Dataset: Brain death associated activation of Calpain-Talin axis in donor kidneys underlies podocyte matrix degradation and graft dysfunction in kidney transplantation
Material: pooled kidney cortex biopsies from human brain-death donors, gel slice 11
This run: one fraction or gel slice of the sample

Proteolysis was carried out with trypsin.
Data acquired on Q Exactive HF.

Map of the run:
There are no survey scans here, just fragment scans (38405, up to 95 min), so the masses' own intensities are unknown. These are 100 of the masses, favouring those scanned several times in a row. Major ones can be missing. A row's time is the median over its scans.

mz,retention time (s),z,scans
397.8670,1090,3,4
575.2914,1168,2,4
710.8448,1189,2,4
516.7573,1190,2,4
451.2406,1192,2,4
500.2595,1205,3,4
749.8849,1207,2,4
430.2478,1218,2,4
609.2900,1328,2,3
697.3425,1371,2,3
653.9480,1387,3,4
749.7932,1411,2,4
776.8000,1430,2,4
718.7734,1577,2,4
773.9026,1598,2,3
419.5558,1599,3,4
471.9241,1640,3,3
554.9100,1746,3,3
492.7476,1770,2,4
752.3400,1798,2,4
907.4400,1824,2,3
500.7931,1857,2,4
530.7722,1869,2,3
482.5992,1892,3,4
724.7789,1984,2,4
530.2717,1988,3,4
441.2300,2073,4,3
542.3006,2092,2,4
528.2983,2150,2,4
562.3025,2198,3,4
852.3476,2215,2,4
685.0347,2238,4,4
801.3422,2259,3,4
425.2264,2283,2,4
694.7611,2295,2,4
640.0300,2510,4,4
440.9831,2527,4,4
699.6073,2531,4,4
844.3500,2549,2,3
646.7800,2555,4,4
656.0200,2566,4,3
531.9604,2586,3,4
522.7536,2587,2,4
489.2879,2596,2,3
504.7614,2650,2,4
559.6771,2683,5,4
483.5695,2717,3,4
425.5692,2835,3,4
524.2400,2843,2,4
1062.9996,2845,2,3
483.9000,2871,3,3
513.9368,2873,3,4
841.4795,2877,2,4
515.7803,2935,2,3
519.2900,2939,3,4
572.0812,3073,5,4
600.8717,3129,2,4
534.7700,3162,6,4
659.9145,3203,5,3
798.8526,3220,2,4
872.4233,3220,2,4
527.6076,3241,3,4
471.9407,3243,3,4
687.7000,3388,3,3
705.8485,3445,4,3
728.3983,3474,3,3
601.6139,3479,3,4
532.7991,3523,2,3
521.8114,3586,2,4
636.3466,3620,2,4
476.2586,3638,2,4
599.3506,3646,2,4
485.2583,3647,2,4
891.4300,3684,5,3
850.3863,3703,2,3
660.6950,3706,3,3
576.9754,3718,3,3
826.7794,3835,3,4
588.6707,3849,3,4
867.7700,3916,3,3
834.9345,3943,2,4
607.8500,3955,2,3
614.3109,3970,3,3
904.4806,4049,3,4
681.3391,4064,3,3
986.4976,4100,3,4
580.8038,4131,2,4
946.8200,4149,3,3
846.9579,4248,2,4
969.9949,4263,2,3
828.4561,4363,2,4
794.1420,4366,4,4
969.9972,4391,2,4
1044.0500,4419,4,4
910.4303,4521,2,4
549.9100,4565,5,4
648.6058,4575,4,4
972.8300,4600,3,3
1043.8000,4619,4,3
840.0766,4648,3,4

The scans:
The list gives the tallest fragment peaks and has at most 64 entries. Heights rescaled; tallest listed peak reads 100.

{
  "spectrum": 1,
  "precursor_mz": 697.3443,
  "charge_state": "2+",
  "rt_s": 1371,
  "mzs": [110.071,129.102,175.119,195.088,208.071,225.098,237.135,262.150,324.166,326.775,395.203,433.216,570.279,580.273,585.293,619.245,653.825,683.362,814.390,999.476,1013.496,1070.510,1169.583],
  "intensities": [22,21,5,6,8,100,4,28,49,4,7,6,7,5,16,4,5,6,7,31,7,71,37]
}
Peak assignments: 175.12 y1 +R | 262.15 y2 +S | 433.22 y5 +GGG | 570.28 y6 +H | 683.36 y7 +L | 814.39 y8 +M | 999.48 y10 +GQ | 1070.51 y11 +A | 1169.58 y12 +V | 585.29 y12++ | 653.83 y13++ +H | 225.10 b2 +SH | 324.17 b3 +V | 395.20 b4 +A | 195.09 HG internal | 237.14 HV internal | 110.07 imm(H)
Possible identities:
1. SHVAGQMLHGGGSR [very high, 99%]

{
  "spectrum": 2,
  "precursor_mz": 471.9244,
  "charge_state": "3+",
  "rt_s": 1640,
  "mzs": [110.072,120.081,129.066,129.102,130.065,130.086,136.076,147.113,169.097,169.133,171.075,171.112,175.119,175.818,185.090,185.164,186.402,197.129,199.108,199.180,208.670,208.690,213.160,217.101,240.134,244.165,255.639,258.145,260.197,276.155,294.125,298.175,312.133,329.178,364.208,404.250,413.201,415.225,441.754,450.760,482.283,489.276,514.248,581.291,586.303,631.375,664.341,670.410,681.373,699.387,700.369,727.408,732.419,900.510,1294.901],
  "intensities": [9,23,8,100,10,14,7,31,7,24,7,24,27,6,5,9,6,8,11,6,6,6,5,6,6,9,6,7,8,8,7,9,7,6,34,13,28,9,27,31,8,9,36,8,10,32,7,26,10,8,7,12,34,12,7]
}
Peak assignments: 147.11 y1 +K | 276.16 y2 +E | 404.25 y3 +K | 631.38 y6 +GAV | 732.42 y7 +T | 900.51 y9 +PA | 450.76 y9++ | 199.11 b2 +TP | 298.18 b3 +V | 514.25 b5 +TD | 129.10 y1-H2O | 130.09 y1-NH3 | 258.15 y2-H2O | 130.07 y2-NH3++ | 441.75 y9-H2O++ | 171.11 a2 | 413.20 PVTD internal | 581.29 PVTDPA internal
Possible identities:
1. TPVTDPATGAVKEK [very high, 99%]

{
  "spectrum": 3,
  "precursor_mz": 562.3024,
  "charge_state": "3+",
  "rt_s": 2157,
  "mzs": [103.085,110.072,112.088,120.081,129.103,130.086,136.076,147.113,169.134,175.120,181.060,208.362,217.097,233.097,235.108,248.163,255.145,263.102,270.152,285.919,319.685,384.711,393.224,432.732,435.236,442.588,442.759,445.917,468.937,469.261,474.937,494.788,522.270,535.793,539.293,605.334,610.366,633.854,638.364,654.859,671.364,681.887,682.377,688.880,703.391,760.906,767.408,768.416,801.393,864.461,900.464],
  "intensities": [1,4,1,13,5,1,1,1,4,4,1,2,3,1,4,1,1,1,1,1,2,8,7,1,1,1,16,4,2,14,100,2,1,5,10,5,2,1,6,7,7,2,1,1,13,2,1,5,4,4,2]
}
Peak assignments: 175.12 y1 +R | 435.24 y3 +YP | 393.22 y6++ +PPR | 442.76 y7++ +V | 535.79 y9++ +GE | 442.59 y11+++ +VR | 474.94 y12+++ +P | 263.10 b2 +FD | 801.39 b7 | 900.46 b8 +V | 255.15 y2-NH3 | 671.36 y5-NH3 | 768.42 y6-NH3 | 384.71 y6-NH3++ | 605.33 y10-NH3++ | 654.86 y11-NH3++ | 703.39 y12-NH3++ | 760.91 y13-NH3++ | 235.11 a2 | 539.29 PVRGE internal | 638.36 PVRGEV internal | 112.09 imm(R-NH3) | 120.08 imm(F) | 136.08 imm(Y)
Possible identities:
1. FDPVRGEVPPRYPR [high, 90%]

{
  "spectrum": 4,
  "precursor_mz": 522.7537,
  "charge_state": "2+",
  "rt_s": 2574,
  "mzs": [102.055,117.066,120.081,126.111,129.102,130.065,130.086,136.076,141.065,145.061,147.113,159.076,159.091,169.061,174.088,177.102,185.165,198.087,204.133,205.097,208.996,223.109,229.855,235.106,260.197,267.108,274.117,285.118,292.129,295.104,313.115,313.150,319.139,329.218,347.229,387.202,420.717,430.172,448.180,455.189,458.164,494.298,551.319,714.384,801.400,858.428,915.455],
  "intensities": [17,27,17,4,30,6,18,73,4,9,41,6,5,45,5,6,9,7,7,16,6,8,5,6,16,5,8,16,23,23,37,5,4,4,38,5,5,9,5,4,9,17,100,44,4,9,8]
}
Peak assignments: 147.11 y1 +K | 260.20 y2 +L | 347.23 y3 +S | 494.30 y4 +F | 551.32 y5 +G | 714.38 y6 +Y | 858.43 y8 +GS | 915.46 y9 +G | 129.10 y1-H2O | 130.09 y1-NH3 | 329.22 y3-H2O | 420.72 y8-H2O++ | 169.06 b2-H2O | 313.12 b4-H2O | 102.06 a1 | 159.08 a2 | 117.07 GS-CO internal | 145.06 GS internal | 177.10 GF-CO internal | 205.10 GF internal | 235.11 FS internal | 274.12 GFS-H2O internal | 292.13 GFS internal | 120.08 imm(F) | 136.08 imm(Y)
Possible identities:
1. EGGSYGFSLK [very high, 99%]

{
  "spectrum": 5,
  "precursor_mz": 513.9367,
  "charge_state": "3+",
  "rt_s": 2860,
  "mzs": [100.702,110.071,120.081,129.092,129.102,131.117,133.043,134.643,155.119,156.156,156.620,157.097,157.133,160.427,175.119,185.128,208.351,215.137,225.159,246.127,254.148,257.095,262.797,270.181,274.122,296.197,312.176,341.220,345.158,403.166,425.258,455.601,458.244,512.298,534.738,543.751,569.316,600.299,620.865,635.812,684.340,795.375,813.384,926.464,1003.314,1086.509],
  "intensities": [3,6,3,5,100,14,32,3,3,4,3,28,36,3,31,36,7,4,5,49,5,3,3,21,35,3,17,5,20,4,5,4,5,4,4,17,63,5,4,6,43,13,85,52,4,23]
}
Peak assignments: 175.12 y1 +R | 312.18 y2 +H | 425.26 y3 +I | 512.30 y4 +S | 569.32 y5 +G | 684.34 y6 +D | 813.38 y7 +E | 926.46 y8 +I | 1086.51 y9 +C[+57.0215] | 543.75 y9++ | 600.30 y10++ +L | 635.81 y11++ +A | 157.10 b2 +GV | 270.18 b3 +I | 341.22 b4 +A | 795.38 y7-H2O | 534.74 y9-H2O++ | 129.10 a2 | 157.13 IA-CO internal | 185.13 IA internal | 246.13 LC[+57.0215]-CO internal | 274.12 LC[+57.0215] internal | 345.16 ALC[+57.0215] internal | 403.17 C[+57.0215]IE internal | 458.24 IALC[+57.0215] internal | 110.07 imm(H) | 133.04 imm(C(cam))
Possible identities:
1. GVIALC[+57.0215]IEDGSIHR [very high, 99%]

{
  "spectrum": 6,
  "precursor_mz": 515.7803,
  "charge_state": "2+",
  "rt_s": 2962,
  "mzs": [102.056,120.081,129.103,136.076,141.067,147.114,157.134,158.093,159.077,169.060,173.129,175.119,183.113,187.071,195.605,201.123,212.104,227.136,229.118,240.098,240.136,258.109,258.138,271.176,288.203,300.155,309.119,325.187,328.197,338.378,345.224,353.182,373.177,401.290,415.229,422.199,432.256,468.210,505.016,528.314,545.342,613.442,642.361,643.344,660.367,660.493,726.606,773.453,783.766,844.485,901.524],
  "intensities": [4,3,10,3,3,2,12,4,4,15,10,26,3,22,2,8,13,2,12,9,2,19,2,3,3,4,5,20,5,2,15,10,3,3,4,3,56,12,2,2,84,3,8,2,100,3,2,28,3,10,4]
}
Peak assignments: 175.12 y1 +R | 288.20 y2 +L | 345.22 y3 +G | 432.26 y4 +S | 545.34 y5 +L | 660.37 y6 +D | 773.45 y7 +L | 844.49 y8 +A | 187.07 b2 +EG | 258.11 b3 +A | 158.09 y1-NH3 | 271.18 y2-NH3 | 328.20 y3-NH3 | 415.23 y4-NH3 | 528.31 y5-NH3 | 642.36 y6-H2O | 643.34 y6-NH3 | 169.06 b2-H2O | 240.10 b3-H2O | 353.18 b4-H2O | 468.21 b5-H2O | 102.06 a1 | 159.08 a2 | 173.13 LS-CO internal | 183.11 LS-H2O internal | 201.12 LS internal | 229.12 LD internal | 300.16 ALD internal
Possible identities:
1. EGALDLSGLR [very high, 99%]

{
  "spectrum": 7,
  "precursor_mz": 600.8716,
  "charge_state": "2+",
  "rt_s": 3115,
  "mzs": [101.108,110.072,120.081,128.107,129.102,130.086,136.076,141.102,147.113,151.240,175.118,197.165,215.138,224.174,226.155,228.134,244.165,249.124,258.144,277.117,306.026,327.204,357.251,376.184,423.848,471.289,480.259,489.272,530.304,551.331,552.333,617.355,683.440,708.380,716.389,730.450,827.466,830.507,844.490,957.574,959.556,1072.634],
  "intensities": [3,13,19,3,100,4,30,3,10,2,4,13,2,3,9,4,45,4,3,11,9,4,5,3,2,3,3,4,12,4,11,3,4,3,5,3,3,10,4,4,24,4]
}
Peak assignments: 147.11 y1 +K | 244.17 y2 +P | 357.25 y3 +L | 471.29 y4 +N | 683.44 y6 +VL | 830.51 y7 +F | 959.56 y8 +E | 1072.63 y9 +I | 617.36 b5 | 730.45 b6 +L | 844.49 b7 +N | 957.57 b8 +L | 129.10 y1-H2O | 130.09 y1-NH3 | 226.16 y2-H2O | 224.17 b2-H2O | 827.47 b7-NH3 | 101.11 a1 | 327.20 VLN internal | 376.18 EFV internal | 489.27 IEFV internal | 120.08 imm(F)
Possible identities:
1. KIEFVLNLPK [very high, 99%]

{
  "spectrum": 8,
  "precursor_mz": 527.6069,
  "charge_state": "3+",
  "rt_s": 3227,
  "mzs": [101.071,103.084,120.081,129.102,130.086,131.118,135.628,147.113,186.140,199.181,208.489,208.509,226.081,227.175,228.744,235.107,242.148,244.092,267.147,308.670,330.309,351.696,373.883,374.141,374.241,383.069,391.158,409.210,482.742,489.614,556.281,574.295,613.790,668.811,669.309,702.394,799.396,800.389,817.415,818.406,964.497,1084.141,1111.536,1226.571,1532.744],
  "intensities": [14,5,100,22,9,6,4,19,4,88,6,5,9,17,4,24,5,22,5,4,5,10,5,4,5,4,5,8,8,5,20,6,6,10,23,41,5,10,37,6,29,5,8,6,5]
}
Peak assignments: 147.11 y1 +K | 374.24 y3 +LN | 702.39 y6 +GRD | 351.70 y6++ | 817.42 y7 +N[+0.9840] | 409.21 y7++ | 964.50 y8 +F | 482.74 y8++ | 1111.54 y9 +F | 556.28 y9++ | 1226.57 y10 +D | 613.79 y10++ | 227.18 b2 +LL | 129.10 y1-H2O | 130.09 y1-NH3 | 799.40 y7-H2O | 800.39 y7-NH3 | 668.81 y11-H2O++ | 669.31 y11-NH3++ | 199.18 a2 | 242.15 LQ internal | 244.09 QD internal | 391.16 QDF internal | 101.07 imm(Q) | 120.08 imm(F)
Possible identities:
1. LLQDFFN[+0.9840]GRDLNK [very high, 99%]

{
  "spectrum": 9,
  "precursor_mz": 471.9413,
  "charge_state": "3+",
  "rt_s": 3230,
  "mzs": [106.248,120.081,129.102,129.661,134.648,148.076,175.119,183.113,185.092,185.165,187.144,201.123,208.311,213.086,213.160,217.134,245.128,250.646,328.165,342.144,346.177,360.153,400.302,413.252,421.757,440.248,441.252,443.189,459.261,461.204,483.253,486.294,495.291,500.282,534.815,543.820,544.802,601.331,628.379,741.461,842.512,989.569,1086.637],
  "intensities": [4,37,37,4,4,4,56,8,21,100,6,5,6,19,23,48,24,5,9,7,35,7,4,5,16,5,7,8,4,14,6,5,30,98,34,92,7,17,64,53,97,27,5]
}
Peak assignments: 175.12 y1 +R | 500.28 y4 +PLD | 250.65 y4++ | 628.38 y5 +K | 741.46 y6 +I | 842.51 y7 +T | 421.76 y7++ | 989.57 y8 +F | 495.29 y8++ | 1086.64 y9 +P | 543.82 y9++ | 601.33 y10++ +D | 213.16 b2 +VL | 483.25 y4-NH3 | 413.25 y7-NH3++ | 486.29 y8-H2O++ | 534.82 y9-H2O++ | 185.17 a2 | 185.09 DP-CO internal | 213.09 DP internal | 217.13 PF-CO internal | 245.13 PF internal | 328.17 PFT-H2O internal | 346.18 PFT internal | 360.15 DPF internal | 459.26 PFTI internal | 461.20 DPFT internal | 120.08 imm(F)
Possible identities:
1. VLDPFTIKPLDR [very high, 99%]

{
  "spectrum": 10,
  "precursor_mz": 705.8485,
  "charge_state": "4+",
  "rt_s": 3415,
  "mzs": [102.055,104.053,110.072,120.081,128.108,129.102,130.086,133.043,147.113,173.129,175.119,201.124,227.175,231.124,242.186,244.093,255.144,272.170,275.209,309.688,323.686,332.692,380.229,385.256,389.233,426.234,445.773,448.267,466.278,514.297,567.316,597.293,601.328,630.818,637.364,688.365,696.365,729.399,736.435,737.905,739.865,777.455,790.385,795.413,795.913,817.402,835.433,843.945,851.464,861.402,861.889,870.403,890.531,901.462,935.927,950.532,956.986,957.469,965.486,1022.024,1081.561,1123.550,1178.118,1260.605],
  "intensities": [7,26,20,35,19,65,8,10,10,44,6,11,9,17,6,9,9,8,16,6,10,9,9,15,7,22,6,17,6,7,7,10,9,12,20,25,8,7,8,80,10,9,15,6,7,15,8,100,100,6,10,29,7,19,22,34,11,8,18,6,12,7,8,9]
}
Peak assignments: 147.11 y1 +K | 275.21 y2 +K | 1123.55 y9 | 1260.61 y10 +H | 630.82 y10++ | 739.87 y12++ +AF | 790.39 y13++ +T | 870.40 y14++ +C[+57.0215] | 935.93 y15++ +M | 637.36 b5 | 736.44 b6 +V | 851.46 b7 +D | 426.23 b7++ | 950.53 b8 +V | 1081.56 b9 +M | 129.10 y1-H2O | 130.09 y1-NH3 | 861.40 y14-H2O++ | 861.89 y14-NH3++ | 128.11 a1 | 227.18 a2 | 242.19 LK internal | 244.09 NE internal | 102.06 imm(E) | 104.05 imm(M) | 110.07 imm(H) | 120.08 imm(F) | 133.04 imm(C(cam))
Possible identities:
1. [+42.0106]-LVRPEVDVMC[+57.0215]TAFHDNEETFLKK [low, 50%]

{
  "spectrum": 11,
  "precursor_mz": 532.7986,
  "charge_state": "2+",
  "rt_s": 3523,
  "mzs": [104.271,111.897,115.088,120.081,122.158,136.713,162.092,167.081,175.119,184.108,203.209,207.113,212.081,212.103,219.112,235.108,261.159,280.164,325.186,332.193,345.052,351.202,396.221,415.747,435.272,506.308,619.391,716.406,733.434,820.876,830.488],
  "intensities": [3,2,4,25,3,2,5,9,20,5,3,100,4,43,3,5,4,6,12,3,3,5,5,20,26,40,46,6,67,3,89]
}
Peak assignments: 175.12 y1 +R | 435.27 y3 +FI | 506.31 y4 +A | 619.39 y5 +L | 733.43 y6 +N | 830.49 y7 +P | 415.75 y7++ | 235.11 b2 +SF | 716.41 y6-NH3 | 207.11 a2 | 184.11 PN-CO internal | 212.10 PN internal | 219.11 AF internal | 261.16 FI internal | 325.19 PNL internal | 396.22 PNLA internal | 120.08 imm(F)
Possible identities:
1. SFPNLAFIR [very high, 99%]

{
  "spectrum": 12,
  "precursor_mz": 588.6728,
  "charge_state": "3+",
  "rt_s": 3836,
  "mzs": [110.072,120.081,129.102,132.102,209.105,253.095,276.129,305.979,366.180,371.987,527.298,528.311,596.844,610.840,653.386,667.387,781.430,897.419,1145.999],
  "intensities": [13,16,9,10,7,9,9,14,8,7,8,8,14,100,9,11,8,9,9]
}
Peak assignments: 132.10 y1 +L | 527.30 b4 | 610.84 b10++ | 667.39 b11++ +I | 781.43 b13++ +LD | 253.10 DH internal | 366.18 IDH internal | 110.07 imm(H)
Possible identities:
1. RQELVTKIDHILDAL [high, 90%]

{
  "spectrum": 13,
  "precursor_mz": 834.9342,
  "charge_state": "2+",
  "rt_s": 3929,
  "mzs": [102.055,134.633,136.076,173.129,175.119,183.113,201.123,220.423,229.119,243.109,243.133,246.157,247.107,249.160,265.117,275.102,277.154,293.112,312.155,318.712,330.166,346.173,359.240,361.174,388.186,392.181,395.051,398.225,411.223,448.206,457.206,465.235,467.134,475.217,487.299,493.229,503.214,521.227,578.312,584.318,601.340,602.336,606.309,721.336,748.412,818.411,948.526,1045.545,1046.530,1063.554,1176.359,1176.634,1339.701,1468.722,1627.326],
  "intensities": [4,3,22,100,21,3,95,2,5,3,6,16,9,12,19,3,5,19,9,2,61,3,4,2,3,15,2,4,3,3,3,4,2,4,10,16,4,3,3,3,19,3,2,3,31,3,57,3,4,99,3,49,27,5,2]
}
Peak assignments: 175.12 y1 +R | 246.16 y2 +A | 359.24 y3 +I | 487.30 y4 +Q | 601.34 y5 +N | 748.41 y6 +F | 948.53 y8 +LS | 1063.55 y9 +D | 1176.63 y10 +L | 1339.70 y11 +Y | 201.12 b2 +SL | 330.17 b3 +E | 493.23 b4 +Y | 606.31 b5 +L | 721.34 b6 +D | 584.32 y5-NH3 | 818.41 y7-NH3 | 1045.55 y9-H2O | 1046.53 y9-NH3 | 183.11 b2-H2O | 312.16 b3-H2O | 475.22 b4-H2O | 173.13 a2 | 465.24 a4 | 229.12 LD internal | 243.11 NQ internal | 243.13 LE internal | 249.16 YL-CO internal | 265.12 EY-CO internal | 275.10 EY-H2O internal | 277.15 YL internal | 293.11 EY internal | 392.18 YLD internal | 521.23 EYLD internal | 102.06 imm(E) | 136.08 imm(Y)
Possible identities:
1. SLEYLDLSFNQIAR [very high, 99%]

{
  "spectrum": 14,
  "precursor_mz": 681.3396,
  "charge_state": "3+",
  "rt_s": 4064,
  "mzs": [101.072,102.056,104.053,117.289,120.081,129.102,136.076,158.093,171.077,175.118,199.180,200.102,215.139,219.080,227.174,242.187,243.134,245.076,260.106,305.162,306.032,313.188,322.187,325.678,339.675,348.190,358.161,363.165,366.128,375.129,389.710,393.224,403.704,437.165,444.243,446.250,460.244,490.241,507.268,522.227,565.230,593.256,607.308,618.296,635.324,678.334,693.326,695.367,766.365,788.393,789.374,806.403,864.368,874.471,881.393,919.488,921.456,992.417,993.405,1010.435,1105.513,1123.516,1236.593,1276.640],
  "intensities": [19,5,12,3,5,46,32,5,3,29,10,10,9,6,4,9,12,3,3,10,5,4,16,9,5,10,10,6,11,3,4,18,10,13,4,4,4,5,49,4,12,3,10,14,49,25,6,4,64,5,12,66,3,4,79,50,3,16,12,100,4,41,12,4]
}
Peak assignments: 175.12 y1 +R | 322.19 y2 +F | 393.22 y3 +A | 507.27 y4 +N | 635.32 y5 +Q | 766.37 y6 +M | 881.39 y7 +D | 1010.44 y8 +E | 1123.52 y9 +L | 1236.59 y10 +L | 242.19 b2 +IK | 444.24 b4 +SD | 607.31 b5 +Y | 339.68 b6++ +A | 806.40 b7 +Q | 403.70 b7++ | 919.49 b8 +L | 460.24 b8++ | 1276.64 b11 +LED | 158.09 y1-NH3 | 305.16 y2-NH3 | 490.24 y4-NH3 | 618.30 y5-NH3 | 864.37 y7-NH3 | 992.42 y8-H2O | 993.41 y8-NH3 | 1105.51 y9-H2O | 788.39 b7-H2O | 789.37 b7-NH3 | 199.18 LL-CO internal | 200.10 AQ internal | 215.14 LE-CO internal | 227.17 LL internal | 243.13 LE internal | 245.08 ED internal | 260.11 MQ internal | 313.19 AQL internal | 358.16 LED internal | 363.17 YAQ internal | 366.13 SDY internal | 437.17 SDYA internal | 101.07 imm(Q) | 102.06 imm(E) | 104.05 imm(M) | 120.08 imm(F) | 136.08 imm(Y)
Possible identities:
1. IKSDYAQLLEDMQNAFR [very high, 98%]

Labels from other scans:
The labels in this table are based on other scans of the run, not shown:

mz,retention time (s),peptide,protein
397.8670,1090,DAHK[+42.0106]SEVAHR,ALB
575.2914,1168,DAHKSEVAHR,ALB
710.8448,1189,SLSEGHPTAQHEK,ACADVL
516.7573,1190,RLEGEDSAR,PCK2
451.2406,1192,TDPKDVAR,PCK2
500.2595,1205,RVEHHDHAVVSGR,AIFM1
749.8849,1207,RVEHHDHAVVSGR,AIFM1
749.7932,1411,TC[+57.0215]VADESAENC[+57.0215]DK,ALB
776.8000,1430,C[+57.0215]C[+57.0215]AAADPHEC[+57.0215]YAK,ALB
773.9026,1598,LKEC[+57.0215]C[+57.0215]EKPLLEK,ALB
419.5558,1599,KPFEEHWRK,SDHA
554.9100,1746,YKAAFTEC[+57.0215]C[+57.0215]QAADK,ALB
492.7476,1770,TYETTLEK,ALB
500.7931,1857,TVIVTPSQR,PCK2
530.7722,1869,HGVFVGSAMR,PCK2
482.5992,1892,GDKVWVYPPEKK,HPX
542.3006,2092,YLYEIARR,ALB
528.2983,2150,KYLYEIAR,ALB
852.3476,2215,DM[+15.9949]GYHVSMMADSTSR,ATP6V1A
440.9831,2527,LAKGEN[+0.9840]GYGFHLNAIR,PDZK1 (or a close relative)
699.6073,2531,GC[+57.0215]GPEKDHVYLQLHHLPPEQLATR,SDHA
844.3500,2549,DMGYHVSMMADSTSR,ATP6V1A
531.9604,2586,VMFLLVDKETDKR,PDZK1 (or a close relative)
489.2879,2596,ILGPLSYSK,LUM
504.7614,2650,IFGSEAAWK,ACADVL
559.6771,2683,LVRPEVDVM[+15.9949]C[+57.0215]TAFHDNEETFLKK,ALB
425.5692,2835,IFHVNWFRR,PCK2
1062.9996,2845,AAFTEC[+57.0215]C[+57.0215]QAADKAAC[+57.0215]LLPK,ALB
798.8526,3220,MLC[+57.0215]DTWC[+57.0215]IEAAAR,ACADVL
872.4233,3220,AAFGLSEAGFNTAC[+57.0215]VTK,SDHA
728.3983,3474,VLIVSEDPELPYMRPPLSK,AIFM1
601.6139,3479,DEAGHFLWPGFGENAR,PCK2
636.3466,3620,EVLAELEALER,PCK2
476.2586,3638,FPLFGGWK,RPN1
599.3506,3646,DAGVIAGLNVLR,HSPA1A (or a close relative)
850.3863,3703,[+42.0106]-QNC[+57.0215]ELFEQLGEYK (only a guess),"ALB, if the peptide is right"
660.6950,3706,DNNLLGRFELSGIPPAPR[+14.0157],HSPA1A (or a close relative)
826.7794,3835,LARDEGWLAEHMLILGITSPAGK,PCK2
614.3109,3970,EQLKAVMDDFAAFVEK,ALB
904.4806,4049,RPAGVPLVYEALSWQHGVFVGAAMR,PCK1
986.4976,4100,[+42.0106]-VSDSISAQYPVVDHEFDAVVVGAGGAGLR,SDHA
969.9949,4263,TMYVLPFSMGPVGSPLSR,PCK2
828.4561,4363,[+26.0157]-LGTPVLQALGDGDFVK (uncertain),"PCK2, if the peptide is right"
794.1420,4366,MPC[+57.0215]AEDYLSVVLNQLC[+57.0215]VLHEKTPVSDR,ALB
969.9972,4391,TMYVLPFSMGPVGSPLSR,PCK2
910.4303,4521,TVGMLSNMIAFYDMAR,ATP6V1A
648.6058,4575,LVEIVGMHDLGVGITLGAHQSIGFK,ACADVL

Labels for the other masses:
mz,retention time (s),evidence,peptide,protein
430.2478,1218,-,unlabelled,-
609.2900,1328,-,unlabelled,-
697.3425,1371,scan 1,SHVAGQMLHGGGSR,CRAT
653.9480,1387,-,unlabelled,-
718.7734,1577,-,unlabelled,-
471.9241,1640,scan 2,TPVTDPATGAVKEK,ACADVL
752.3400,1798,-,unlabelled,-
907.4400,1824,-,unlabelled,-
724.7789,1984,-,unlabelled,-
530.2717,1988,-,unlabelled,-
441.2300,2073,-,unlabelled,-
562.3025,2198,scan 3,FDPVRGEVPPRYPR,HPX
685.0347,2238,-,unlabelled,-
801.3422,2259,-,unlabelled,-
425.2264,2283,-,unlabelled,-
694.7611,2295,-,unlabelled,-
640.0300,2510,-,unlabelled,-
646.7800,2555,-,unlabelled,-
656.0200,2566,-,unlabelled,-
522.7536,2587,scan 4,EGGSYGFSLK,PDZK1
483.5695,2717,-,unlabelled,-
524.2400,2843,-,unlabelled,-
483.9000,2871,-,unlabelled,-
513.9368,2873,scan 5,GVIALC[+57.0215]IEDGSIHR,SDHA
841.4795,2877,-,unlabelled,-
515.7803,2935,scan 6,EGALDLSGLR,PCK2
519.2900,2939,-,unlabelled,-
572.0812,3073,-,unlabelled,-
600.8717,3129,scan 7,KIEFVLNLPK,ACSM2B (or a close relative)
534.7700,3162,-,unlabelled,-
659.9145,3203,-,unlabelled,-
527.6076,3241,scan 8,LLQDFFN[+0.9840]GRDLNK,HSPA1A
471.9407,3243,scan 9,VLDPFTIKPLDR,TKT
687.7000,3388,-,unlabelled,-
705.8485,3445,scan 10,[+42.0106]-LVRPEVDVMC[+57.0215]TAFHDNEETFLKK (uncertain),"ALB, if the peptide is right"
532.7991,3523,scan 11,SFPNLAFIR,PRELP
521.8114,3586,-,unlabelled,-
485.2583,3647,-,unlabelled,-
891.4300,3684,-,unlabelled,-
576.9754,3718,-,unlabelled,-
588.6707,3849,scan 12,RQELVTKIDHILDAL,RPN1
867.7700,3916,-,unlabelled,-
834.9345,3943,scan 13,SLEYLDLSFNQIAR,LUM
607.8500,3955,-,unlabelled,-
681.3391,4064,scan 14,IKSDYAQLLEDMQNAFR,ATP6V1A
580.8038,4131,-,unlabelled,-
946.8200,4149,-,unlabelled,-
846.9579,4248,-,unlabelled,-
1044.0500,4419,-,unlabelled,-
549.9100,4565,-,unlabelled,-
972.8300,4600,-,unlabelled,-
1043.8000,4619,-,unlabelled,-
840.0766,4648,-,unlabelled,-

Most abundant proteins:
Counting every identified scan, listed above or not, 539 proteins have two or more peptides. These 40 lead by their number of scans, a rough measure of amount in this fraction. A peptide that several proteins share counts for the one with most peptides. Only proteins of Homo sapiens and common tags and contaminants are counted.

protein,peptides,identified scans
"Albumin (ALB, P02768)",104,985
"Phosphoenolpyruvate carboxykinase [GTP], mitochondrial (PCK2, Q16822)",64,329
"Apoptosis-inducing factor 1, mitochondrial (AIFM1, O95831)",49,188
"V-type proton ATPase catalytic subunit A (ATP6V1A, P38606)",45,147
"Succinate dehydrogenase [ubiquinone] flavoprotein subunit, mitochondrial (SDHA, P31040)",42,140
"Heat shock 70 kDa protein 1A (HSPA1A, P0DMV8)",60,138
"Na(+)/H(+) exchange regulatory cofactor NHE-RF3 (PDZK1, Q5T2W1)",49,135
"Prelamin-A/C (LMNA, P02545)",78,134
"Very long-chain specific acyl-CoA dehydrogenase, mitochondrial (ACADVL, P49748)",53,117
"Transketolase (TKT, P29401)",49,114
"Lamin-B2 (LMNB2, Q03252)",60,96
"Phosphoenolpyruvate carboxykinase, cytosolic [GTP] (PCK1, P35558)",46,95
"Carnitine O-palmitoyltransferase 2, mitochondrial (CPT2, P23786)",51,94
"Fibrinogen alpha chain (FGA, P02671)",43,67
"Plastin-3 (PLS3, P13797)",44,66
"Heat shock cognate 71 kDa protein (HSPA8, P11142)",34,66
"Electrogenic aspartate/glutamate antiporter SLC25A13, mitochondrial (SLC25A13, Q9UJS0)",40,57
"Acyl-CoA synthetase short-chain family member 3, mitochondrial (ACSS3, Q9H6R3)",36,55
"Stress-induced-phosphoprotein 1 (STIP1, P31948)",40,53
"Dolichyl-diphosphooligosaccharide--protein glycosyltransferase subunit 1 (RPN1, P04843)",38,52
"Lamin-B1 (LMNB1, P20700)",42,51
"Carnitine O-acetyltransferase (CRAT, P43155)",31,51
"Stress-70 protein, mitochondrial (HSPA9, P38646)",35,49
"ATPase family AAA domain-containing protein 3A (ATAD3A, Q9NVI7)",39,44
"Leucine-rich repeat-containing protein 47 (LRRC47, Q8N1G4)",34,43
"Long-chain fatty acid transport protein 2 (SLC27A2, O14975)",29,43
"Electron transfer flavoprotein-ubiquinone oxidoreductase, mitochondrial (ETFDH, Q16134)",27,43
"Leukotriene A-4 hydrolase (LTA4H, P09960)",31,42
"Peroxisomal acyl-coenzyme A oxidase 2 (ACOX2, Q99424)",33,41
"Glutaminase kidney isoform, mitochondrial (GLS, O94925)",28,40
"Cytoskeleton-associated protein 4 (CKAP4, Q07065)",33,39
"Aspartate--tRNA ligase, mitochondrial (DARS2, Q6PI48)",32,39
"Arginine--tRNA ligase, cytoplasmic (RARS1, P54136)",31,39
"Sorting nexin-2 (SNX2, O60749)",26,38
"Hemopexin (HPX, P02790)",18,36
"Bifunctional purine biosynthesis protein ATIC (ATIC, P31939)",30,35
"Phosphopentomutase (PGM2, Q96G03)",24,35
"Lumican (LUM, P51884)",18,35
"Transforming growth factor-beta-induced protein ig-h3 (TGFBI, Q15582)",27,34
"Ladinin-1 (LAD1, O00515)",27,34